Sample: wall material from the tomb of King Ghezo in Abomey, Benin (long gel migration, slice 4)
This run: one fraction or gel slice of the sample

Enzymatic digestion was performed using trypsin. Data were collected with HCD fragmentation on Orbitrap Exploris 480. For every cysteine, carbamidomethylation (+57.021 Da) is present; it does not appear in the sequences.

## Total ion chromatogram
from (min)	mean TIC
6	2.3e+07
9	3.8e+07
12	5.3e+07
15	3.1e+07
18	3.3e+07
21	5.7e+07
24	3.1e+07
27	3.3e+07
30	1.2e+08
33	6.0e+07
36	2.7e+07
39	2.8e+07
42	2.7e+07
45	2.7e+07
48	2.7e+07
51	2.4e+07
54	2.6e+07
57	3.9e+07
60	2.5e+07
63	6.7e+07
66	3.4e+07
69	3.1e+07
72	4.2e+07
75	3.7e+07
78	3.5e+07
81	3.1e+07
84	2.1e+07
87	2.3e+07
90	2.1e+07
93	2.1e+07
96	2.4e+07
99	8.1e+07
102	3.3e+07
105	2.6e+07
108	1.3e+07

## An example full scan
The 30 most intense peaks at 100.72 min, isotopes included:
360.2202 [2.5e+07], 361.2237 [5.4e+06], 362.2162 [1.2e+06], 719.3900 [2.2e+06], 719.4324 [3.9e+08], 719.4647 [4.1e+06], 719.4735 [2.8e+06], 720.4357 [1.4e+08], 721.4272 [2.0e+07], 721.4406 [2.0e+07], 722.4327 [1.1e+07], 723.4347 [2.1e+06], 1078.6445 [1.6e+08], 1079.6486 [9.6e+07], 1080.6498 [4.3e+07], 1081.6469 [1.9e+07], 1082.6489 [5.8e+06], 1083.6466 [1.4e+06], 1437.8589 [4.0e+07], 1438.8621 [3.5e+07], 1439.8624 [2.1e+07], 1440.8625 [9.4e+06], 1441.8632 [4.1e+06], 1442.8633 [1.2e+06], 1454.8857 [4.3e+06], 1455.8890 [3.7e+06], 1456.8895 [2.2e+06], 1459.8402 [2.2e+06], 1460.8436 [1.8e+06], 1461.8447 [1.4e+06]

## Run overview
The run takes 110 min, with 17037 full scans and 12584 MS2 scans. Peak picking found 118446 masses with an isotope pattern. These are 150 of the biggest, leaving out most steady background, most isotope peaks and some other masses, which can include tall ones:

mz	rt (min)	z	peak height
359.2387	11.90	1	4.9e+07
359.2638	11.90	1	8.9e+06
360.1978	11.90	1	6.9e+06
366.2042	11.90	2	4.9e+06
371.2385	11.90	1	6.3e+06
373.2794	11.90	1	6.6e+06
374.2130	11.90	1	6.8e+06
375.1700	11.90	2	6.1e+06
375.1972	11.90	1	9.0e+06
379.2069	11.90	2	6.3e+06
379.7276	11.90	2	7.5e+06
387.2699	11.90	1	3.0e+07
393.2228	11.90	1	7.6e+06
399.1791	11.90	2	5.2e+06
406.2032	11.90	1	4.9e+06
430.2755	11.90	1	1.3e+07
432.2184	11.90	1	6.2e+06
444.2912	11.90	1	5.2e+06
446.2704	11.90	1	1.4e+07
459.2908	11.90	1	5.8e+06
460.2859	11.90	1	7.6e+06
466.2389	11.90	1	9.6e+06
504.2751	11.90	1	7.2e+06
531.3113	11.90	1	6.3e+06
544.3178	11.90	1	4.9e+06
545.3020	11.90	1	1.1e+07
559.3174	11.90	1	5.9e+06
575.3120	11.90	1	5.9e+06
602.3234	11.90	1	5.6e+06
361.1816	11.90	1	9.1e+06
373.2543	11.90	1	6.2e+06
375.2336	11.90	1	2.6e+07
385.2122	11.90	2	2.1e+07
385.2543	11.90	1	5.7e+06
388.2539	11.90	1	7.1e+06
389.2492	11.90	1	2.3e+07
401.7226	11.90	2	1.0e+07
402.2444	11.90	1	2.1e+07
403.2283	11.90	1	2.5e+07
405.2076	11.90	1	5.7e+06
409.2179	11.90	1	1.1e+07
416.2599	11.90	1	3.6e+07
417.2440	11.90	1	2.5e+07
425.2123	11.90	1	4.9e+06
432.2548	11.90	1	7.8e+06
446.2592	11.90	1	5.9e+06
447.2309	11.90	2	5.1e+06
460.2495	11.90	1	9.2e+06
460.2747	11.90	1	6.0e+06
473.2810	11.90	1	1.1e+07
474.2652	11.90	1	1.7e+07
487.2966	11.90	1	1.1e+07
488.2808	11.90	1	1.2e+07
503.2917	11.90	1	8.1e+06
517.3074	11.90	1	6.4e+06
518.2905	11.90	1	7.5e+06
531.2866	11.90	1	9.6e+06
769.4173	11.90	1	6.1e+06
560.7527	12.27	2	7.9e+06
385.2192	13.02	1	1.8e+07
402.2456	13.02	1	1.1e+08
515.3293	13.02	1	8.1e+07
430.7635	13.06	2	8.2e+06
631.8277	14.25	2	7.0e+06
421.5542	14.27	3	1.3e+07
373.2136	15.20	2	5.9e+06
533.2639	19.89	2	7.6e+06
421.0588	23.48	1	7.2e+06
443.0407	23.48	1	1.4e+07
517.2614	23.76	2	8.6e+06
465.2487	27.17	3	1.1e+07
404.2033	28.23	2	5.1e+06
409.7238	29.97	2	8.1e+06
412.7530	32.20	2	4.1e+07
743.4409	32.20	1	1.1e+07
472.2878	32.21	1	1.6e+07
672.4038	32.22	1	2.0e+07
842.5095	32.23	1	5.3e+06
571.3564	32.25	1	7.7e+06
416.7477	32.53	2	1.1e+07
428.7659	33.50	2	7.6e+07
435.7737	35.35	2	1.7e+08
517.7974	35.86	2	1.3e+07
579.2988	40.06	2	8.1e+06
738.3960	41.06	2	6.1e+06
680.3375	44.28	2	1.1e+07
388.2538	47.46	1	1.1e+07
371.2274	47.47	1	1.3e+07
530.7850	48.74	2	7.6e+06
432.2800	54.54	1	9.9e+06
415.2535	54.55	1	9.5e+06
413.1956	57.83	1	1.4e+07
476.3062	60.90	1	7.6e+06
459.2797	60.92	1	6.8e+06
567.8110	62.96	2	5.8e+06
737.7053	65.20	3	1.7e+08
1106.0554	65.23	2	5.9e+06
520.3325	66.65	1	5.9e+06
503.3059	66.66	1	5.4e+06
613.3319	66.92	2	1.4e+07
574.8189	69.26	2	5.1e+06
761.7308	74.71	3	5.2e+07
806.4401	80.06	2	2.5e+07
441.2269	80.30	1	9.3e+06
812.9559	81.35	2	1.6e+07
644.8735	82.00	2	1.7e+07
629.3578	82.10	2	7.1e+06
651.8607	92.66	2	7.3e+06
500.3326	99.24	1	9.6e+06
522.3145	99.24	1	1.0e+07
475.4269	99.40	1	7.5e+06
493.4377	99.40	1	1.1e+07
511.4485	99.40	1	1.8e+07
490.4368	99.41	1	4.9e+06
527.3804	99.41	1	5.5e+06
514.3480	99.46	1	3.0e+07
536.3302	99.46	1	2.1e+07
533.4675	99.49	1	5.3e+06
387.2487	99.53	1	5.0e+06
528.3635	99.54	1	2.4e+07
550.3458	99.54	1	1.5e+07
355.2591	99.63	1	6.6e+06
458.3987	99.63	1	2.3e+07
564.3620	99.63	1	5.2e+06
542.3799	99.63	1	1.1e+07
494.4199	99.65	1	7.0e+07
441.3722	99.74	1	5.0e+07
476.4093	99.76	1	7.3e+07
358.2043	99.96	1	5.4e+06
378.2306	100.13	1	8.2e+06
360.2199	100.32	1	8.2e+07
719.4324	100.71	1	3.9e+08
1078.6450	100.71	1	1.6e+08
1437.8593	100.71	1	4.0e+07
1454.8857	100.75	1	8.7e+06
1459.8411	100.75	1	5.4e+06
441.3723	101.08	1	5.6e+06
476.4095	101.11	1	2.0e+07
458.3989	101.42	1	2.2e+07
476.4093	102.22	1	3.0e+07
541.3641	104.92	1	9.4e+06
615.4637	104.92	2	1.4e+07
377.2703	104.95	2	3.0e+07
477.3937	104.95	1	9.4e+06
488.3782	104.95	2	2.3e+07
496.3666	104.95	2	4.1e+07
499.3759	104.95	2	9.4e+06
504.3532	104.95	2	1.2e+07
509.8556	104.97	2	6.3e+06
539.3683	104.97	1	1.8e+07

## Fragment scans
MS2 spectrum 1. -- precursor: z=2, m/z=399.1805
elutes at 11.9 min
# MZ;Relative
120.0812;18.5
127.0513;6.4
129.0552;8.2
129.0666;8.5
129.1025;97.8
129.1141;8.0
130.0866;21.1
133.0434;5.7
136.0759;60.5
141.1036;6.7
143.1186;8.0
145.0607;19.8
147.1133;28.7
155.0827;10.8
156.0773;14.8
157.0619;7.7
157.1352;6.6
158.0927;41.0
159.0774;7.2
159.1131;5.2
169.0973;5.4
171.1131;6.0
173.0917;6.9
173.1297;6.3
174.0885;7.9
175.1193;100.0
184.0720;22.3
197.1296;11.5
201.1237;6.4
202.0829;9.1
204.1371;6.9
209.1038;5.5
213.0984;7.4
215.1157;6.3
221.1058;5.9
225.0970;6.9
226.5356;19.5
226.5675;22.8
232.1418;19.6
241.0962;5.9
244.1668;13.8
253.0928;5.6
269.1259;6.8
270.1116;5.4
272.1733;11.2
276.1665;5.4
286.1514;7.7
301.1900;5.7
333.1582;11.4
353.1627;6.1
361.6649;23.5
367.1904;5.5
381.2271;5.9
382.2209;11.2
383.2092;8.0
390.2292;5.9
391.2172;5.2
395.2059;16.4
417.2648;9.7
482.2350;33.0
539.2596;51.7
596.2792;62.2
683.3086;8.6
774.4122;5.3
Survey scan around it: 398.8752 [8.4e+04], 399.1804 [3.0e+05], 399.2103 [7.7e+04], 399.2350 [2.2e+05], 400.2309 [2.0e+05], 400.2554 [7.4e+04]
Sequence: GGSGGSYGR 0.99
Annotation: 175.1193 y1 | 596.2792 y6 | 136.0759 immonium Y | 539.2596 y5 | 158.0927 y1-17 | 482.2350 y4 | 361.6649 y8-18^2 | 184.0720 b3-18 | 145.0607 int. GS | 232.1418 y2 | 395.2059 y3 | 333.1582 y7-18^2 | 202.0829 b3 | 683.3086 y7 | 129.1141 immonium R | 174.0885 a3 | 127.0513 int. GS-18 | 215.1157 y2-17 | 241.0962 b4-18

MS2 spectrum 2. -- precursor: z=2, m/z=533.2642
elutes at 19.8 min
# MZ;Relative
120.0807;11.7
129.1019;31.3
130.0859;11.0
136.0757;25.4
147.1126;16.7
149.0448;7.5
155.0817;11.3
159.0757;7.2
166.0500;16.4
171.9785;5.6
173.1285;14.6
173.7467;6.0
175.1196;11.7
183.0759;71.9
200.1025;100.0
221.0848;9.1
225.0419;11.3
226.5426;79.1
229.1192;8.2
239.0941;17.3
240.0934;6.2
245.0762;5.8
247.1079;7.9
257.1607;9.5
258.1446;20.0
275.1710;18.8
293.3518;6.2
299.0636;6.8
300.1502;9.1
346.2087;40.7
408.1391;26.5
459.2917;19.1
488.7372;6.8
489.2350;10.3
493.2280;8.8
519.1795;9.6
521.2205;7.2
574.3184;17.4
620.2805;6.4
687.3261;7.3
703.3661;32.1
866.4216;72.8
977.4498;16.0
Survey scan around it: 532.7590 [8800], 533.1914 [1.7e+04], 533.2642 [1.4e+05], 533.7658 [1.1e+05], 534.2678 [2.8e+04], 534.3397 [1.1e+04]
Sequence: AQYEDIAQK 0.99
Annotation: 200.1025 b2 | 866.4216 y7 | 183.0759 b2-17 | 346.2087 y3 | 703.3661 y6 | 129.1019 y1-18 | 408.1391 int. YED | 136.0757 immonium Y | 258.1446 y2-17 | 459.2917 y4 | 275.1710 y2 | 574.3184 y5 | 147.1126 y1 | 977.4498 y8-17 | 130.0859 y1-17 | 489.2350 y8-17^2 | 257.1607 y2-18 | 229.1192 int. DI | 521.2205 int. YEDI | 488.7372 y8-18^2 | 245.0762 int. ED

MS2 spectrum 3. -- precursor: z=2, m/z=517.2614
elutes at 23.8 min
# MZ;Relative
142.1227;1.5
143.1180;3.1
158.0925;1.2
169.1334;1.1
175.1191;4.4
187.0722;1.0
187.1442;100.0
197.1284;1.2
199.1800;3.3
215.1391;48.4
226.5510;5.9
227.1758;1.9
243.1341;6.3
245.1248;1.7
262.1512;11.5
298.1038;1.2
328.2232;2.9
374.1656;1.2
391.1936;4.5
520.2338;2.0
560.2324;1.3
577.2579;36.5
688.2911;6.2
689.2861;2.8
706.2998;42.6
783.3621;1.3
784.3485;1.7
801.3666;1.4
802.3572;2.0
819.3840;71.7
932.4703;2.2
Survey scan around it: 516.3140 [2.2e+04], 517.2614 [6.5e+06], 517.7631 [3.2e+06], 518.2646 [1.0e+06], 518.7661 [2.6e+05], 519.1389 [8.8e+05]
Sequence: TLLEGEESR 0.99
Annotation: 187.1442 a2 | 819.3840 y7 | 215.1391 b2 | 706.2998 y6 | 577.2579 y5 | 262.1512 y2 | 243.1341 int. LE | 688.2911 y6-18 | 391.1936 y3 | 175.1191 y1 | 199.1800 int. LL-28 | 328.2232 b3 | 932.4703 y8 | 802.3572 y7-17 | 520.2338 y4 | 227.1758 int. LL | 245.1248 y2-17 | 801.3666 y7-18 | 560.2324 y5-17 | 158.0925 y1-17 | 374.1656 y3-17 | 197.1284 b2-18 | 187.0722 int. EG

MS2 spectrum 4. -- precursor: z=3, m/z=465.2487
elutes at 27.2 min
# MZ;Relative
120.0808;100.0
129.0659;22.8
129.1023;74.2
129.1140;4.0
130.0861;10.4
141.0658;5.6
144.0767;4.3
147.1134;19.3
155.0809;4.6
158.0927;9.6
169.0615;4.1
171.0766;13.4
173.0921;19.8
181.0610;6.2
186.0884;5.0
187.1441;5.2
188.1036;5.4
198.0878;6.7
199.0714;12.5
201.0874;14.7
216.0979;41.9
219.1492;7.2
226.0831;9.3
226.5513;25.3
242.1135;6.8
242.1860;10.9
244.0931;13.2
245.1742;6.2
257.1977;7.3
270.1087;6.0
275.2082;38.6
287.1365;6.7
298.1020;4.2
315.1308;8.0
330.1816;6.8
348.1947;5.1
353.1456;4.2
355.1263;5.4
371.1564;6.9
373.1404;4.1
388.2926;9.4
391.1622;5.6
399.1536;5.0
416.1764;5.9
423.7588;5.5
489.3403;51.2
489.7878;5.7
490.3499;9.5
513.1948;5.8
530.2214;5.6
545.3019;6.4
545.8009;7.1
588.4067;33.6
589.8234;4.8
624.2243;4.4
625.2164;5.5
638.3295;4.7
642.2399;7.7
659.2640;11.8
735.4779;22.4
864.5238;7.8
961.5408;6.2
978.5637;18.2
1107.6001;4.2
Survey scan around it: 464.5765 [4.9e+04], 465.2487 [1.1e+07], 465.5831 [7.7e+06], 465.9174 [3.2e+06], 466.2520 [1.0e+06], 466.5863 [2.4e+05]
Sequence: TNAENEFVTIKK 0.99
Annotation: 120.0808 immonium F | 129.1023 y1-18 | 489.3403 y4 | 216.0979 b2 | 275.2082 y2 | 588.4067 y5 | 735.4779 y6 | 173.0921 int. AE-28 | 147.1134 y1 | 978.5637 y8 | 201.0874 int. AE | 244.0931 int. EN | 199.0714 b2-17 | 659.2640 b6 | 242.1860 int. IK | 130.0861 y1-17 | 158.0927 int. NA-28 | 388.2926 y3 | 226.0831 int. EN-18 | 315.1308 int. NAE | 864.5238 y7 | 642.2399 b6-17 | 257.1977 y2-18 | 545.8009 y9-18^2 13C | 330.1816 int. FVT-18 | 287.1365 b3 | 198.0878 b2-18 | 545.3019 y9-18^2 | 245.1742 y4^2 | 961.5408 y8-17 | 270.1087 b3-17 | 416.1764 b4 | 513.1948 b5-17 | 489.7878 y8^2 | 530.2214 b5 | 391.1622 int. NEF | 423.7588 y7-18^2 | 188.1036 a2 | 348.1947 int. FVT | 399.1536 b4-17 | 186.0884 int. NA | 589.8234 y10^2 | 638.3295 y11-17^2 | 1107.6001 y9

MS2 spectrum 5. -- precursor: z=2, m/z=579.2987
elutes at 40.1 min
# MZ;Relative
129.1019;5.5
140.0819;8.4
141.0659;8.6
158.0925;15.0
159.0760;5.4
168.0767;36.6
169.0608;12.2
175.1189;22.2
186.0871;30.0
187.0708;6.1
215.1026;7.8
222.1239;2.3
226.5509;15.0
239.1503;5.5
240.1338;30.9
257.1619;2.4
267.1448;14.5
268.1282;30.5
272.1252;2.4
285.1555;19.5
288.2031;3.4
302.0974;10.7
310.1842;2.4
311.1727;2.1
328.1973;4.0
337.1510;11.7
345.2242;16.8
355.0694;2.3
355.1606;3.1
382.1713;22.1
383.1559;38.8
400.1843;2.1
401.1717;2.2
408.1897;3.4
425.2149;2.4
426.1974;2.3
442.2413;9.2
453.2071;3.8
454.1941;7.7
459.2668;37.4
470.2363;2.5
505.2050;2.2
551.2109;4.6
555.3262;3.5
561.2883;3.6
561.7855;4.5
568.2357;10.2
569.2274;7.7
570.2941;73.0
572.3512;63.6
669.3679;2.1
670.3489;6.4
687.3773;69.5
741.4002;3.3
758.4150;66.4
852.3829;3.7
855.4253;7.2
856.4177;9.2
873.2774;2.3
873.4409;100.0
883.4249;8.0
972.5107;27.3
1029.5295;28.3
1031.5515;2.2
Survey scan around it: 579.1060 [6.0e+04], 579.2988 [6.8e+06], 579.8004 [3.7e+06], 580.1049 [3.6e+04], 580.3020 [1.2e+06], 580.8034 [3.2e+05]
Sequence: QGVDADINGLR 0.99
Annotation: 873.4409 y8 | 570.2941 prec-18^2 | 687.3773 y6 | 758.4150 y7 | 572.3512 y5 | 383.1559 b4-17 | 459.2668 y4 | 168.0767 b2-18 | 268.1282 b3-17 | 186.0871 b2 | 1029.5295 y10 | 972.5107 y9 | 175.1189 y1 | 382.1713 b4-18 | 285.1555 b3 | 345.2242 y3 | 158.0925 a2 | 267.1448 b3-18 | 169.0608 b2-17 | 302.0974 int. DAD | 568.2357 b6-18 | 856.4177 y8-17 | 442.2413 y4-17 | 215.1026 int. VD | 454.1941 b5-17 | 855.4253 y8-18 | 670.3489 y6-17 | 187.0708 int. DA | 159.0760 int. DA-28 | 328.1973 y3-17 | 453.2071 b5-18 | 852.3829 b9-18 | 555.3262 y5-17 | 288.2031 y2 | 272.1252 int. GVD | 257.1619 a3 | 669.3679 y6-18 | 400.1843 b4

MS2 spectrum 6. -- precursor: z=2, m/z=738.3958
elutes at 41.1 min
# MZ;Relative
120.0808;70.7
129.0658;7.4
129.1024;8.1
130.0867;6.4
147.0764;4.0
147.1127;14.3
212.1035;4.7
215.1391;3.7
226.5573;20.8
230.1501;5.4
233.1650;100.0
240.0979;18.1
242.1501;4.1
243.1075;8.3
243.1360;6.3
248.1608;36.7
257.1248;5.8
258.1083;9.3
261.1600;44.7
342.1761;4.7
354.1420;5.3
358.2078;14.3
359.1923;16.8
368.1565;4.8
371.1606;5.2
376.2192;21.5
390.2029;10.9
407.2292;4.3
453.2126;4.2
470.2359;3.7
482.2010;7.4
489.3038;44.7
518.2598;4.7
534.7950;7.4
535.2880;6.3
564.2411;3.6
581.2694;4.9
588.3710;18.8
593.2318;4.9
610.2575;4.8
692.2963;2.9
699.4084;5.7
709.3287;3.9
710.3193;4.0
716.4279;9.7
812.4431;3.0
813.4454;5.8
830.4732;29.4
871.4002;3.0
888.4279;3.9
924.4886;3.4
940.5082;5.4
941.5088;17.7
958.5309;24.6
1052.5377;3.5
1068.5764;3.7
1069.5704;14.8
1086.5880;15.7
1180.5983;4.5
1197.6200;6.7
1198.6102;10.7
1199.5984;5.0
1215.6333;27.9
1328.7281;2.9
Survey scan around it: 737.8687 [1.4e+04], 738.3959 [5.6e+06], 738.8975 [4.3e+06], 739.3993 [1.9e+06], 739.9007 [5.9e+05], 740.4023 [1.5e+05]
Sequence: FLEQQNQVLQTK 0.99
Annotation: 233.1650 a2 | 120.0808 immonium F | 261.1600 b2 | 489.3038 y4 | 248.1608 y2 | 830.4732 y7 | 1215.6333 y10 | 958.5309 y8 | 376.2192 y3 | 588.3710 y5 | 240.0979 int. EQ-18 | 941.5088 y8-17 | 359.1923 y3-17 | 1086.5880 y9 | 1069.5704 y9-17 | 147.1127 y1 | 358.2078 y3-18 | 390.2029 b3 | 1198.6102 y10-17 | 716.4279 y6 | 258.1083 int. EQ | 243.1075 int. QN | 129.1024 y1-18 | 534.7950 y9-18^2 | 1197.6200 y10-18 | 130.0867 y1-17 | 243.1360 int. LE | 535.2880 y9-17^2 | 813.4454 y7-17 | 257.1248 int. QQ | 699.4084 y6-17 | 230.1501 y2-18 | 342.1761 int. NQV | 518.2598 b4 | 407.2292 y7-17^2 | 242.1501 int. LQ | 888.4279 b7 | 470.2359 int. QNQV | 1068.5764 y9-18 | 215.1391 int. LE-28 | 871.4002 b7-17 | 1328.7281 y11

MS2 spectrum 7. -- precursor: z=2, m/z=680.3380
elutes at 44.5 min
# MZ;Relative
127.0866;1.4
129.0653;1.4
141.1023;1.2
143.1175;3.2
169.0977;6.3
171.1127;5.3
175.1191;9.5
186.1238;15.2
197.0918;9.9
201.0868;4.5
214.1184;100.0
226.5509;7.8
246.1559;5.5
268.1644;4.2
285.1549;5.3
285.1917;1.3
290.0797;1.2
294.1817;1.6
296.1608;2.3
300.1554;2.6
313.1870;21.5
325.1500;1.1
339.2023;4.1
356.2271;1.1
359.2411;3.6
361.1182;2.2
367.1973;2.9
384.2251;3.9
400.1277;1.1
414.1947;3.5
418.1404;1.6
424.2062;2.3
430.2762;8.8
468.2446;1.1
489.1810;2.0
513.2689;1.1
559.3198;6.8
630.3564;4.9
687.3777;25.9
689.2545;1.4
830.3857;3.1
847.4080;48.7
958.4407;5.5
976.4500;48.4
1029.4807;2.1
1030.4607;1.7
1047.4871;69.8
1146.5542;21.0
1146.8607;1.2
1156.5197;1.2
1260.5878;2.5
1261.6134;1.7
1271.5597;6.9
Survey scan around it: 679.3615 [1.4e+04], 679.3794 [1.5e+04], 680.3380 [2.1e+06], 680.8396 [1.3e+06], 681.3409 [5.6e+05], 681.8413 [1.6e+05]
Sequence: VNVAECGAEALAR 0.99
Annotation: 214.1184 b2 | 1047.4871 y10 | 847.4080 y8 | 976.4500 y9 | 687.3777 y7 | 313.1870 b3 | 1146.5542 y11 | 186.1238 a2 | 197.0918 b2-17 | 175.1191 y1 | 430.2762 y4 | 559.3198 y5 | 246.1559 y2 | 958.4407 y9-18 | 171.1127 int. VA | 285.1549 int. NVA | 630.3564 y6 | 201.0868 int. AE | 384.2251 b4 | 359.2411 y3 | 414.1947 int. NVAE | 143.1175 int. VA-28 | 830.3857 y8-17 | 367.1973 b4-17 | 300.1554 int. VAE | 1260.5878 y12 | 296.1608 b3-17 | 424.2062 y8^2 | 361.1182 int. AEC | 1029.4807 y10-18 | 1030.4607 y10-17 | 418.1404 int. AECG | 129.0653 int. GA | 285.1917 a3 | 290.0797 int. EC | 356.2271 a4 | 513.2689 b5

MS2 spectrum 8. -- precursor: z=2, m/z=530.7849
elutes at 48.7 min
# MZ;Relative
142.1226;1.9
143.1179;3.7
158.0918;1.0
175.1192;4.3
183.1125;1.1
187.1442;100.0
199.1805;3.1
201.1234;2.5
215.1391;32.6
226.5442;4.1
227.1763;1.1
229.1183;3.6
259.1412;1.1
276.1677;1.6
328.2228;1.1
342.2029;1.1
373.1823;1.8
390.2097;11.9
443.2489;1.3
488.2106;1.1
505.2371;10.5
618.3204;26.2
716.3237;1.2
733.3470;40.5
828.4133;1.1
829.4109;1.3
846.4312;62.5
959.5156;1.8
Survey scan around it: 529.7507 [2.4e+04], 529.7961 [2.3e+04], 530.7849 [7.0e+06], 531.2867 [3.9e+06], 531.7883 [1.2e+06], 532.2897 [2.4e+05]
Sequence: TLLDIDNTR 0.99
Annotation: 187.1442 a2 | 846.4312 y7 | 733.3470 y6 | 215.1391 b2 | 618.3204 y5 | 390.2097 y3 | 505.2371 y4 | 175.1192 y1 | 229.1183 int. LD | 199.1805 int. LL-28 | 201.1234 int. LD-28 | 373.1823 y3-17 | 959.5156 y8 | 276.1677 y2 | 829.4109 y7-17 | 443.2489 b4 | 716.3237 y6-17 | 328.2228 b3 | 259.1412 y2-17 | 227.1763 int. LL | 828.4133 y7-18 | 488.2106 y4-17 | 342.2029 int. LLD | 158.0918 y1-17

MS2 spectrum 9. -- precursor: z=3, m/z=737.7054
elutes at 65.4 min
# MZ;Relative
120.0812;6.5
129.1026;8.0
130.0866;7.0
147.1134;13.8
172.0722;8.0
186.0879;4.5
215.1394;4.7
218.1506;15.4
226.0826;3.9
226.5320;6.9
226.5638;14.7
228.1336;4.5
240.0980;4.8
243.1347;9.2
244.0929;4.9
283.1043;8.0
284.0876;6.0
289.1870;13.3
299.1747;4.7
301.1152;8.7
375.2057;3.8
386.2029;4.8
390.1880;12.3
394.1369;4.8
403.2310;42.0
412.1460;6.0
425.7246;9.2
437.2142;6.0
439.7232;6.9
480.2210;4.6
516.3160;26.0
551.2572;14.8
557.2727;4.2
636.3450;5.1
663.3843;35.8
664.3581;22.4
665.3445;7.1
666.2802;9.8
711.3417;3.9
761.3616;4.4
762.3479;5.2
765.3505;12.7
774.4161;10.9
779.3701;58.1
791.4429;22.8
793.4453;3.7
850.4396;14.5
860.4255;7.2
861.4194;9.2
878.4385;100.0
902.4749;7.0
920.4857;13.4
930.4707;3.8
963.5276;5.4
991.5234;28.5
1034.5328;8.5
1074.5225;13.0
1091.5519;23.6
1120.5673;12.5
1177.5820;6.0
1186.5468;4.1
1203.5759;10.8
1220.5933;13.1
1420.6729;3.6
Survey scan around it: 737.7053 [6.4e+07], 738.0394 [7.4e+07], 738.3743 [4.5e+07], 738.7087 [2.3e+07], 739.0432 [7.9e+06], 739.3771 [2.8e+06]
Sequence: LGEHNIDVLEGNEQFINAAK 0.99
Annotation: 878.4385 b8 | 779.3701 b7 | 403.2310 y4 | 663.3843 y6 | 991.5234 b9 | 516.3160 y5 | 1091.5519 y10 | 791.4429 y7 | 218.1506 y2 | 551.2572 b5 | 850.4396 a8 | 147.1134 y1 | 920.4857 y8 | 289.1870 y3 | 1220.5933 y11 | 1074.5225 y10-17 | 1120.5673 b10 | 390.1880 b7^2 | 774.4161 y7-17 | 1203.5759 y11-17 | 243.1347 int. LE | 861.4194 b8-17 | 301.1152 int. EGN | 1034.5328 y9 | 172.0722 int. GN | 283.1043 int. EGN-18 | 129.1026 y1-18 | 860.4255 b8-18 | 902.4749 y8-18 | 130.0866 y1-17 | 439.7232 b8^2 | 120.0812 immonium F | 1177.5820 b11 | 437.2142 b4 | 963.5276 a9 | 762.3479 b7-17 | 244.0929 int. NE | 386.2029 y4-17 | 299.1747 int. INA | 215.1394 int. LE-28 | 480.2210 int. HNID | 186.0879 int. NA | 228.1336 int. NI | 761.3616 b7-18 | 226.0826 int. NE-18 | 375.2057 int. FIN | 1420.6729 b13

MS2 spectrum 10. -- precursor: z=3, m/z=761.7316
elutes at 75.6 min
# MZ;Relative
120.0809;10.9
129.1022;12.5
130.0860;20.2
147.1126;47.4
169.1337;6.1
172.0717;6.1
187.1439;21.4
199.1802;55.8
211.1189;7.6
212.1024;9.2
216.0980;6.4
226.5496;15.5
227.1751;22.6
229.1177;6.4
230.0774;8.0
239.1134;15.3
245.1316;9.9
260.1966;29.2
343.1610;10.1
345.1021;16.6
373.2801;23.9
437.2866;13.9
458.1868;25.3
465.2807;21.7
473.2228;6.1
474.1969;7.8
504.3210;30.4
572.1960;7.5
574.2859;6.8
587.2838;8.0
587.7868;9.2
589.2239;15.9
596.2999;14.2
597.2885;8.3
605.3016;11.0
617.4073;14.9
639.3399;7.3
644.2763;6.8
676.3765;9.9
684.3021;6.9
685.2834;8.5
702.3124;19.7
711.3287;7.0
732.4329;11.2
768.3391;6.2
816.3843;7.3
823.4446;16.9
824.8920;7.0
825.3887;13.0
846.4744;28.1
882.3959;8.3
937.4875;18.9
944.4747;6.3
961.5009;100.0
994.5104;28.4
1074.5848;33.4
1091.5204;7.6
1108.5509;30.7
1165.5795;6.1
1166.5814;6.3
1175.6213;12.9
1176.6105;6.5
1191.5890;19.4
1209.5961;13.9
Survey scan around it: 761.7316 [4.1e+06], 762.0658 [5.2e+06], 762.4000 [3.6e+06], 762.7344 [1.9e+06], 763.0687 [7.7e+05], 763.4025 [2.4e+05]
Sequence: IITHPNFNGNTLDNDIMLIK 0.99
Annotation: 961.5009 y8 | 199.1802 a2 | 147.1126 y1 | 1074.5848 y9 | 1108.5509 b10 | 504.3210 y4 | 260.1966 y2 | 994.5104 b9 | 846.4744 y7 | 458.1868 int. LDND | 373.2801 y3 | 227.1751 b2 | 465.2807 b4 | 187.1439 y3^2 | 130.0860 y1-17 | 1191.5890 b11-18 | 937.4875 b8 | 823.4446 b7 | 345.1021 int. DND | 239.1134 int. TH | 617.4073 y5 | 596.2999 b11-18^2 | 437.2866 a4 | 1209.5961 b11 | 825.3887 b15-18^2 13C | 129.1022 y1-18 | 732.4329 y6 | 605.3016 b11^2 | 120.0809 immonium F | 343.1610 int. LDN | 245.1316 int. IM | 676.3765 b6 | 212.1024 int. PN | 230.0774 int. DN | 211.1189 int. TH-28 | 1091.5204 b10-17 | 824.8920 b15-18^2 | 644.2763 int. PNFNGN | 229.1177 int. LD | 216.0980 int. NT | 944.4747 y8-17 | 172.0717 int. NG

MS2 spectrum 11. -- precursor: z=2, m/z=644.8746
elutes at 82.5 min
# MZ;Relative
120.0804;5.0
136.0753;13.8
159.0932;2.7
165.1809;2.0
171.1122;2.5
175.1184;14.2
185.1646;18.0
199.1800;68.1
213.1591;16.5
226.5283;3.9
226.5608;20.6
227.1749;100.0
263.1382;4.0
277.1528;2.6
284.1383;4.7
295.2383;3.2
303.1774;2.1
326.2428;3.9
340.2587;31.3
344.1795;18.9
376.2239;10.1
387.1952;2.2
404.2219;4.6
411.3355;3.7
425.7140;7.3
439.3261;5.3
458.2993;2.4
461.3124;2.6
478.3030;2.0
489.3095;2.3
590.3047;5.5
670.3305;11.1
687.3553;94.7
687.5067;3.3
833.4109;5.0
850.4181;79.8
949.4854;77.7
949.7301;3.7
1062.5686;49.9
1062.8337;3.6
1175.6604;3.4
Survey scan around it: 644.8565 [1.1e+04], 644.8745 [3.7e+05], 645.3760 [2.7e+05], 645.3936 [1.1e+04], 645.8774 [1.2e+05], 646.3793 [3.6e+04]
Sequence: LLIVYPWTQR 0.99
Annotation: 227.1749 b2 | 687.3553 y5 | 850.4181 y6 | 949.4854 y7 | 199.1800 a2 | 1062.5686 y8 | 340.2587 b3 | 344.1795 y5^2 | 185.1646 int. IV-28 | 213.1591 int. IV | 175.1184 y1 | 136.0753 immonium Y | 670.3305 y5-17 | 376.2239 int. IVY | 425.7140 y6^2 | 590.3047 y4 | 439.3261 b4 | 284.1383 int. PW | 404.2219 y3 | 263.1382 int. VY | 326.2428 int. LIV | 1175.6604 y9 | 159.0932 immonium W | 489.3095 int. LIVY | 387.1952 y3-17 | 303.1774 y2

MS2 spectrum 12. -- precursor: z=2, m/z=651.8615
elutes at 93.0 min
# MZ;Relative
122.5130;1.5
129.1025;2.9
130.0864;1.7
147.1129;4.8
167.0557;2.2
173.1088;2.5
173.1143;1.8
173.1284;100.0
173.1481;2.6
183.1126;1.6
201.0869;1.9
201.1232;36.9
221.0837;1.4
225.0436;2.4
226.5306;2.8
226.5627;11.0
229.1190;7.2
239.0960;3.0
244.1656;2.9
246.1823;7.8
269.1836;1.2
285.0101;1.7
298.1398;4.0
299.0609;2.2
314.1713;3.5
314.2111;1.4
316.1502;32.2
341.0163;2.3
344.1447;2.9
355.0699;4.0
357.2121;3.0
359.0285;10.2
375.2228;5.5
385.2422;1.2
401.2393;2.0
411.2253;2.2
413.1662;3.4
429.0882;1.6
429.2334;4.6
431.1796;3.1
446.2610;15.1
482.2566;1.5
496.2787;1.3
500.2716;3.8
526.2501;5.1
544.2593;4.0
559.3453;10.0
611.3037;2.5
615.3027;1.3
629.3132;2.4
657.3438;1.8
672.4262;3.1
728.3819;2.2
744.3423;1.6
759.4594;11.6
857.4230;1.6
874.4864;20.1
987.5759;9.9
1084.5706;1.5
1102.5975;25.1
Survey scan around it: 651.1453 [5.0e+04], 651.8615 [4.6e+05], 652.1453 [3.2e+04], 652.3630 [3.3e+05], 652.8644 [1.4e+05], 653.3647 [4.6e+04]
Sequence: SLDLDSIIAEVK 0.99
Annotation: 173.1284 a2 | 201.1232 b2 | 316.1502 b3 | 1102.5975 y10 | 874.4864 y8 | 446.2610 y4 | 759.4594 y7 | 559.3453 y5 | 987.5759 y9 | 246.1823 y2 | 229.1190 int. LD | 375.2228 y3 | 526.2501 b5-18 | 147.1129 y1 | 429.2334 b4 | 298.1398 b3-18 | 544.2593 b5 | 314.1713 int. IAE | 431.1796 int. DLDS | 672.4262 y6 | 357.2121 y3-18 | 344.1447 int. DLD | 129.1025 y1-18 | 411.2253 b4-18 | 401.2393 a4 | 201.0869 int. AE | 130.0864 y1-17 | 183.1126 b2-18 | 385.2422 int. SIIA

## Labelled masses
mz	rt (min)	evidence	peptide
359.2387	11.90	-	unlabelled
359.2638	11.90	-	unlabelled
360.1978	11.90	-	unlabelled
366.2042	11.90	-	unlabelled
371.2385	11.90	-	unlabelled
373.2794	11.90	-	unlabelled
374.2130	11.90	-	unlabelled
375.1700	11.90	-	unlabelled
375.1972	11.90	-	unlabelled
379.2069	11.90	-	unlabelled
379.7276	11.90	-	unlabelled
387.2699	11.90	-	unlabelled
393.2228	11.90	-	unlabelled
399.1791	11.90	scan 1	GGSGGSYGR
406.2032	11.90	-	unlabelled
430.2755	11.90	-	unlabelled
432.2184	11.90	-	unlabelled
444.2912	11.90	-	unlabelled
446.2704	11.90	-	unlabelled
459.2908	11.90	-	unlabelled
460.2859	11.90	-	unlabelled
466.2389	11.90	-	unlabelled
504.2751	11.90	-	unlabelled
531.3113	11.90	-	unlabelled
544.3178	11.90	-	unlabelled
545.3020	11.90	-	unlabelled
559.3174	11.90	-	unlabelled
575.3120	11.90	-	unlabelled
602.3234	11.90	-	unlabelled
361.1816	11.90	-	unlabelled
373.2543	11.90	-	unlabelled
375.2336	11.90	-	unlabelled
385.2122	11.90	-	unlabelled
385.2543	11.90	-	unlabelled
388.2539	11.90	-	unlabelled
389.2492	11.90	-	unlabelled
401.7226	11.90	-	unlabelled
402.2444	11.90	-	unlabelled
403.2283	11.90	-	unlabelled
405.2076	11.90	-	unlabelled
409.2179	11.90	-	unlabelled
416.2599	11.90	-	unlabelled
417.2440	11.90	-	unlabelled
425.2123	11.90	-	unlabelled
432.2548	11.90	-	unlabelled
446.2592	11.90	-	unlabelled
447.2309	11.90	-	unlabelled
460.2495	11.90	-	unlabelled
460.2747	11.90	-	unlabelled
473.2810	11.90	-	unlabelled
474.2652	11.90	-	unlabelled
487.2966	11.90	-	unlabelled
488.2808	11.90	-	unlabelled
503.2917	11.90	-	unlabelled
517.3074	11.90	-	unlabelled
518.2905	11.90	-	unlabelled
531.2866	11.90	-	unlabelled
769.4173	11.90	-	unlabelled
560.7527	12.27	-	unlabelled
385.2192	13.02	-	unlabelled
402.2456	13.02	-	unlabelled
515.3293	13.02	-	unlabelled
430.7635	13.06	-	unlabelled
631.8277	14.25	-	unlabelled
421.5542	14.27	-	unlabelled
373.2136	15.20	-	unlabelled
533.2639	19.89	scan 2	AQYEDIAQK
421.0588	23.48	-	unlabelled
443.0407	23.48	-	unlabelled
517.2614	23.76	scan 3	TLLEGEESR
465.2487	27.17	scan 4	TNAENEFVTIKK
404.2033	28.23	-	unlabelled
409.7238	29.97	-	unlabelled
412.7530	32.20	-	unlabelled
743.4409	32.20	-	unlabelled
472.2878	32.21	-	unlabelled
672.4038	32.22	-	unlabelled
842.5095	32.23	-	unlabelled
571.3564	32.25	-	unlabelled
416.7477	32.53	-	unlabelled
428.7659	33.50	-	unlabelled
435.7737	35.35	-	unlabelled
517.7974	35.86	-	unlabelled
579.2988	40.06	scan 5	QGVDADINGLR
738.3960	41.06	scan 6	FLEQQNQVLQTK
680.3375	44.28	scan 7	VNVAECGAEALAR
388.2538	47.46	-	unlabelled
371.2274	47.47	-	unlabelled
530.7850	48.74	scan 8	TLLDIDNTR
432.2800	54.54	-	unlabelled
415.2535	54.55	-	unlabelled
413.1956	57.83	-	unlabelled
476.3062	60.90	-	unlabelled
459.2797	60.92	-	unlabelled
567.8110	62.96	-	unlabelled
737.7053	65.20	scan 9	LGEHNIDVLEGNEQFINAAK
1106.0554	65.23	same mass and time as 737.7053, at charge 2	LGEHNIDVLEGNEQFINAAK
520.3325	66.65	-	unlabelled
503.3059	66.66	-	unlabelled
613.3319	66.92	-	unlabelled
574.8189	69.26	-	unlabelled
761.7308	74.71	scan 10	IITHPNFNGNTLDNDIMLIK
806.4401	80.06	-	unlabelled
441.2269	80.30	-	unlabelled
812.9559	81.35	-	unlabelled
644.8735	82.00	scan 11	LLIVYPWTQR
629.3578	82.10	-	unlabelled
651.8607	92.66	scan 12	SLDLDSIIAEVK
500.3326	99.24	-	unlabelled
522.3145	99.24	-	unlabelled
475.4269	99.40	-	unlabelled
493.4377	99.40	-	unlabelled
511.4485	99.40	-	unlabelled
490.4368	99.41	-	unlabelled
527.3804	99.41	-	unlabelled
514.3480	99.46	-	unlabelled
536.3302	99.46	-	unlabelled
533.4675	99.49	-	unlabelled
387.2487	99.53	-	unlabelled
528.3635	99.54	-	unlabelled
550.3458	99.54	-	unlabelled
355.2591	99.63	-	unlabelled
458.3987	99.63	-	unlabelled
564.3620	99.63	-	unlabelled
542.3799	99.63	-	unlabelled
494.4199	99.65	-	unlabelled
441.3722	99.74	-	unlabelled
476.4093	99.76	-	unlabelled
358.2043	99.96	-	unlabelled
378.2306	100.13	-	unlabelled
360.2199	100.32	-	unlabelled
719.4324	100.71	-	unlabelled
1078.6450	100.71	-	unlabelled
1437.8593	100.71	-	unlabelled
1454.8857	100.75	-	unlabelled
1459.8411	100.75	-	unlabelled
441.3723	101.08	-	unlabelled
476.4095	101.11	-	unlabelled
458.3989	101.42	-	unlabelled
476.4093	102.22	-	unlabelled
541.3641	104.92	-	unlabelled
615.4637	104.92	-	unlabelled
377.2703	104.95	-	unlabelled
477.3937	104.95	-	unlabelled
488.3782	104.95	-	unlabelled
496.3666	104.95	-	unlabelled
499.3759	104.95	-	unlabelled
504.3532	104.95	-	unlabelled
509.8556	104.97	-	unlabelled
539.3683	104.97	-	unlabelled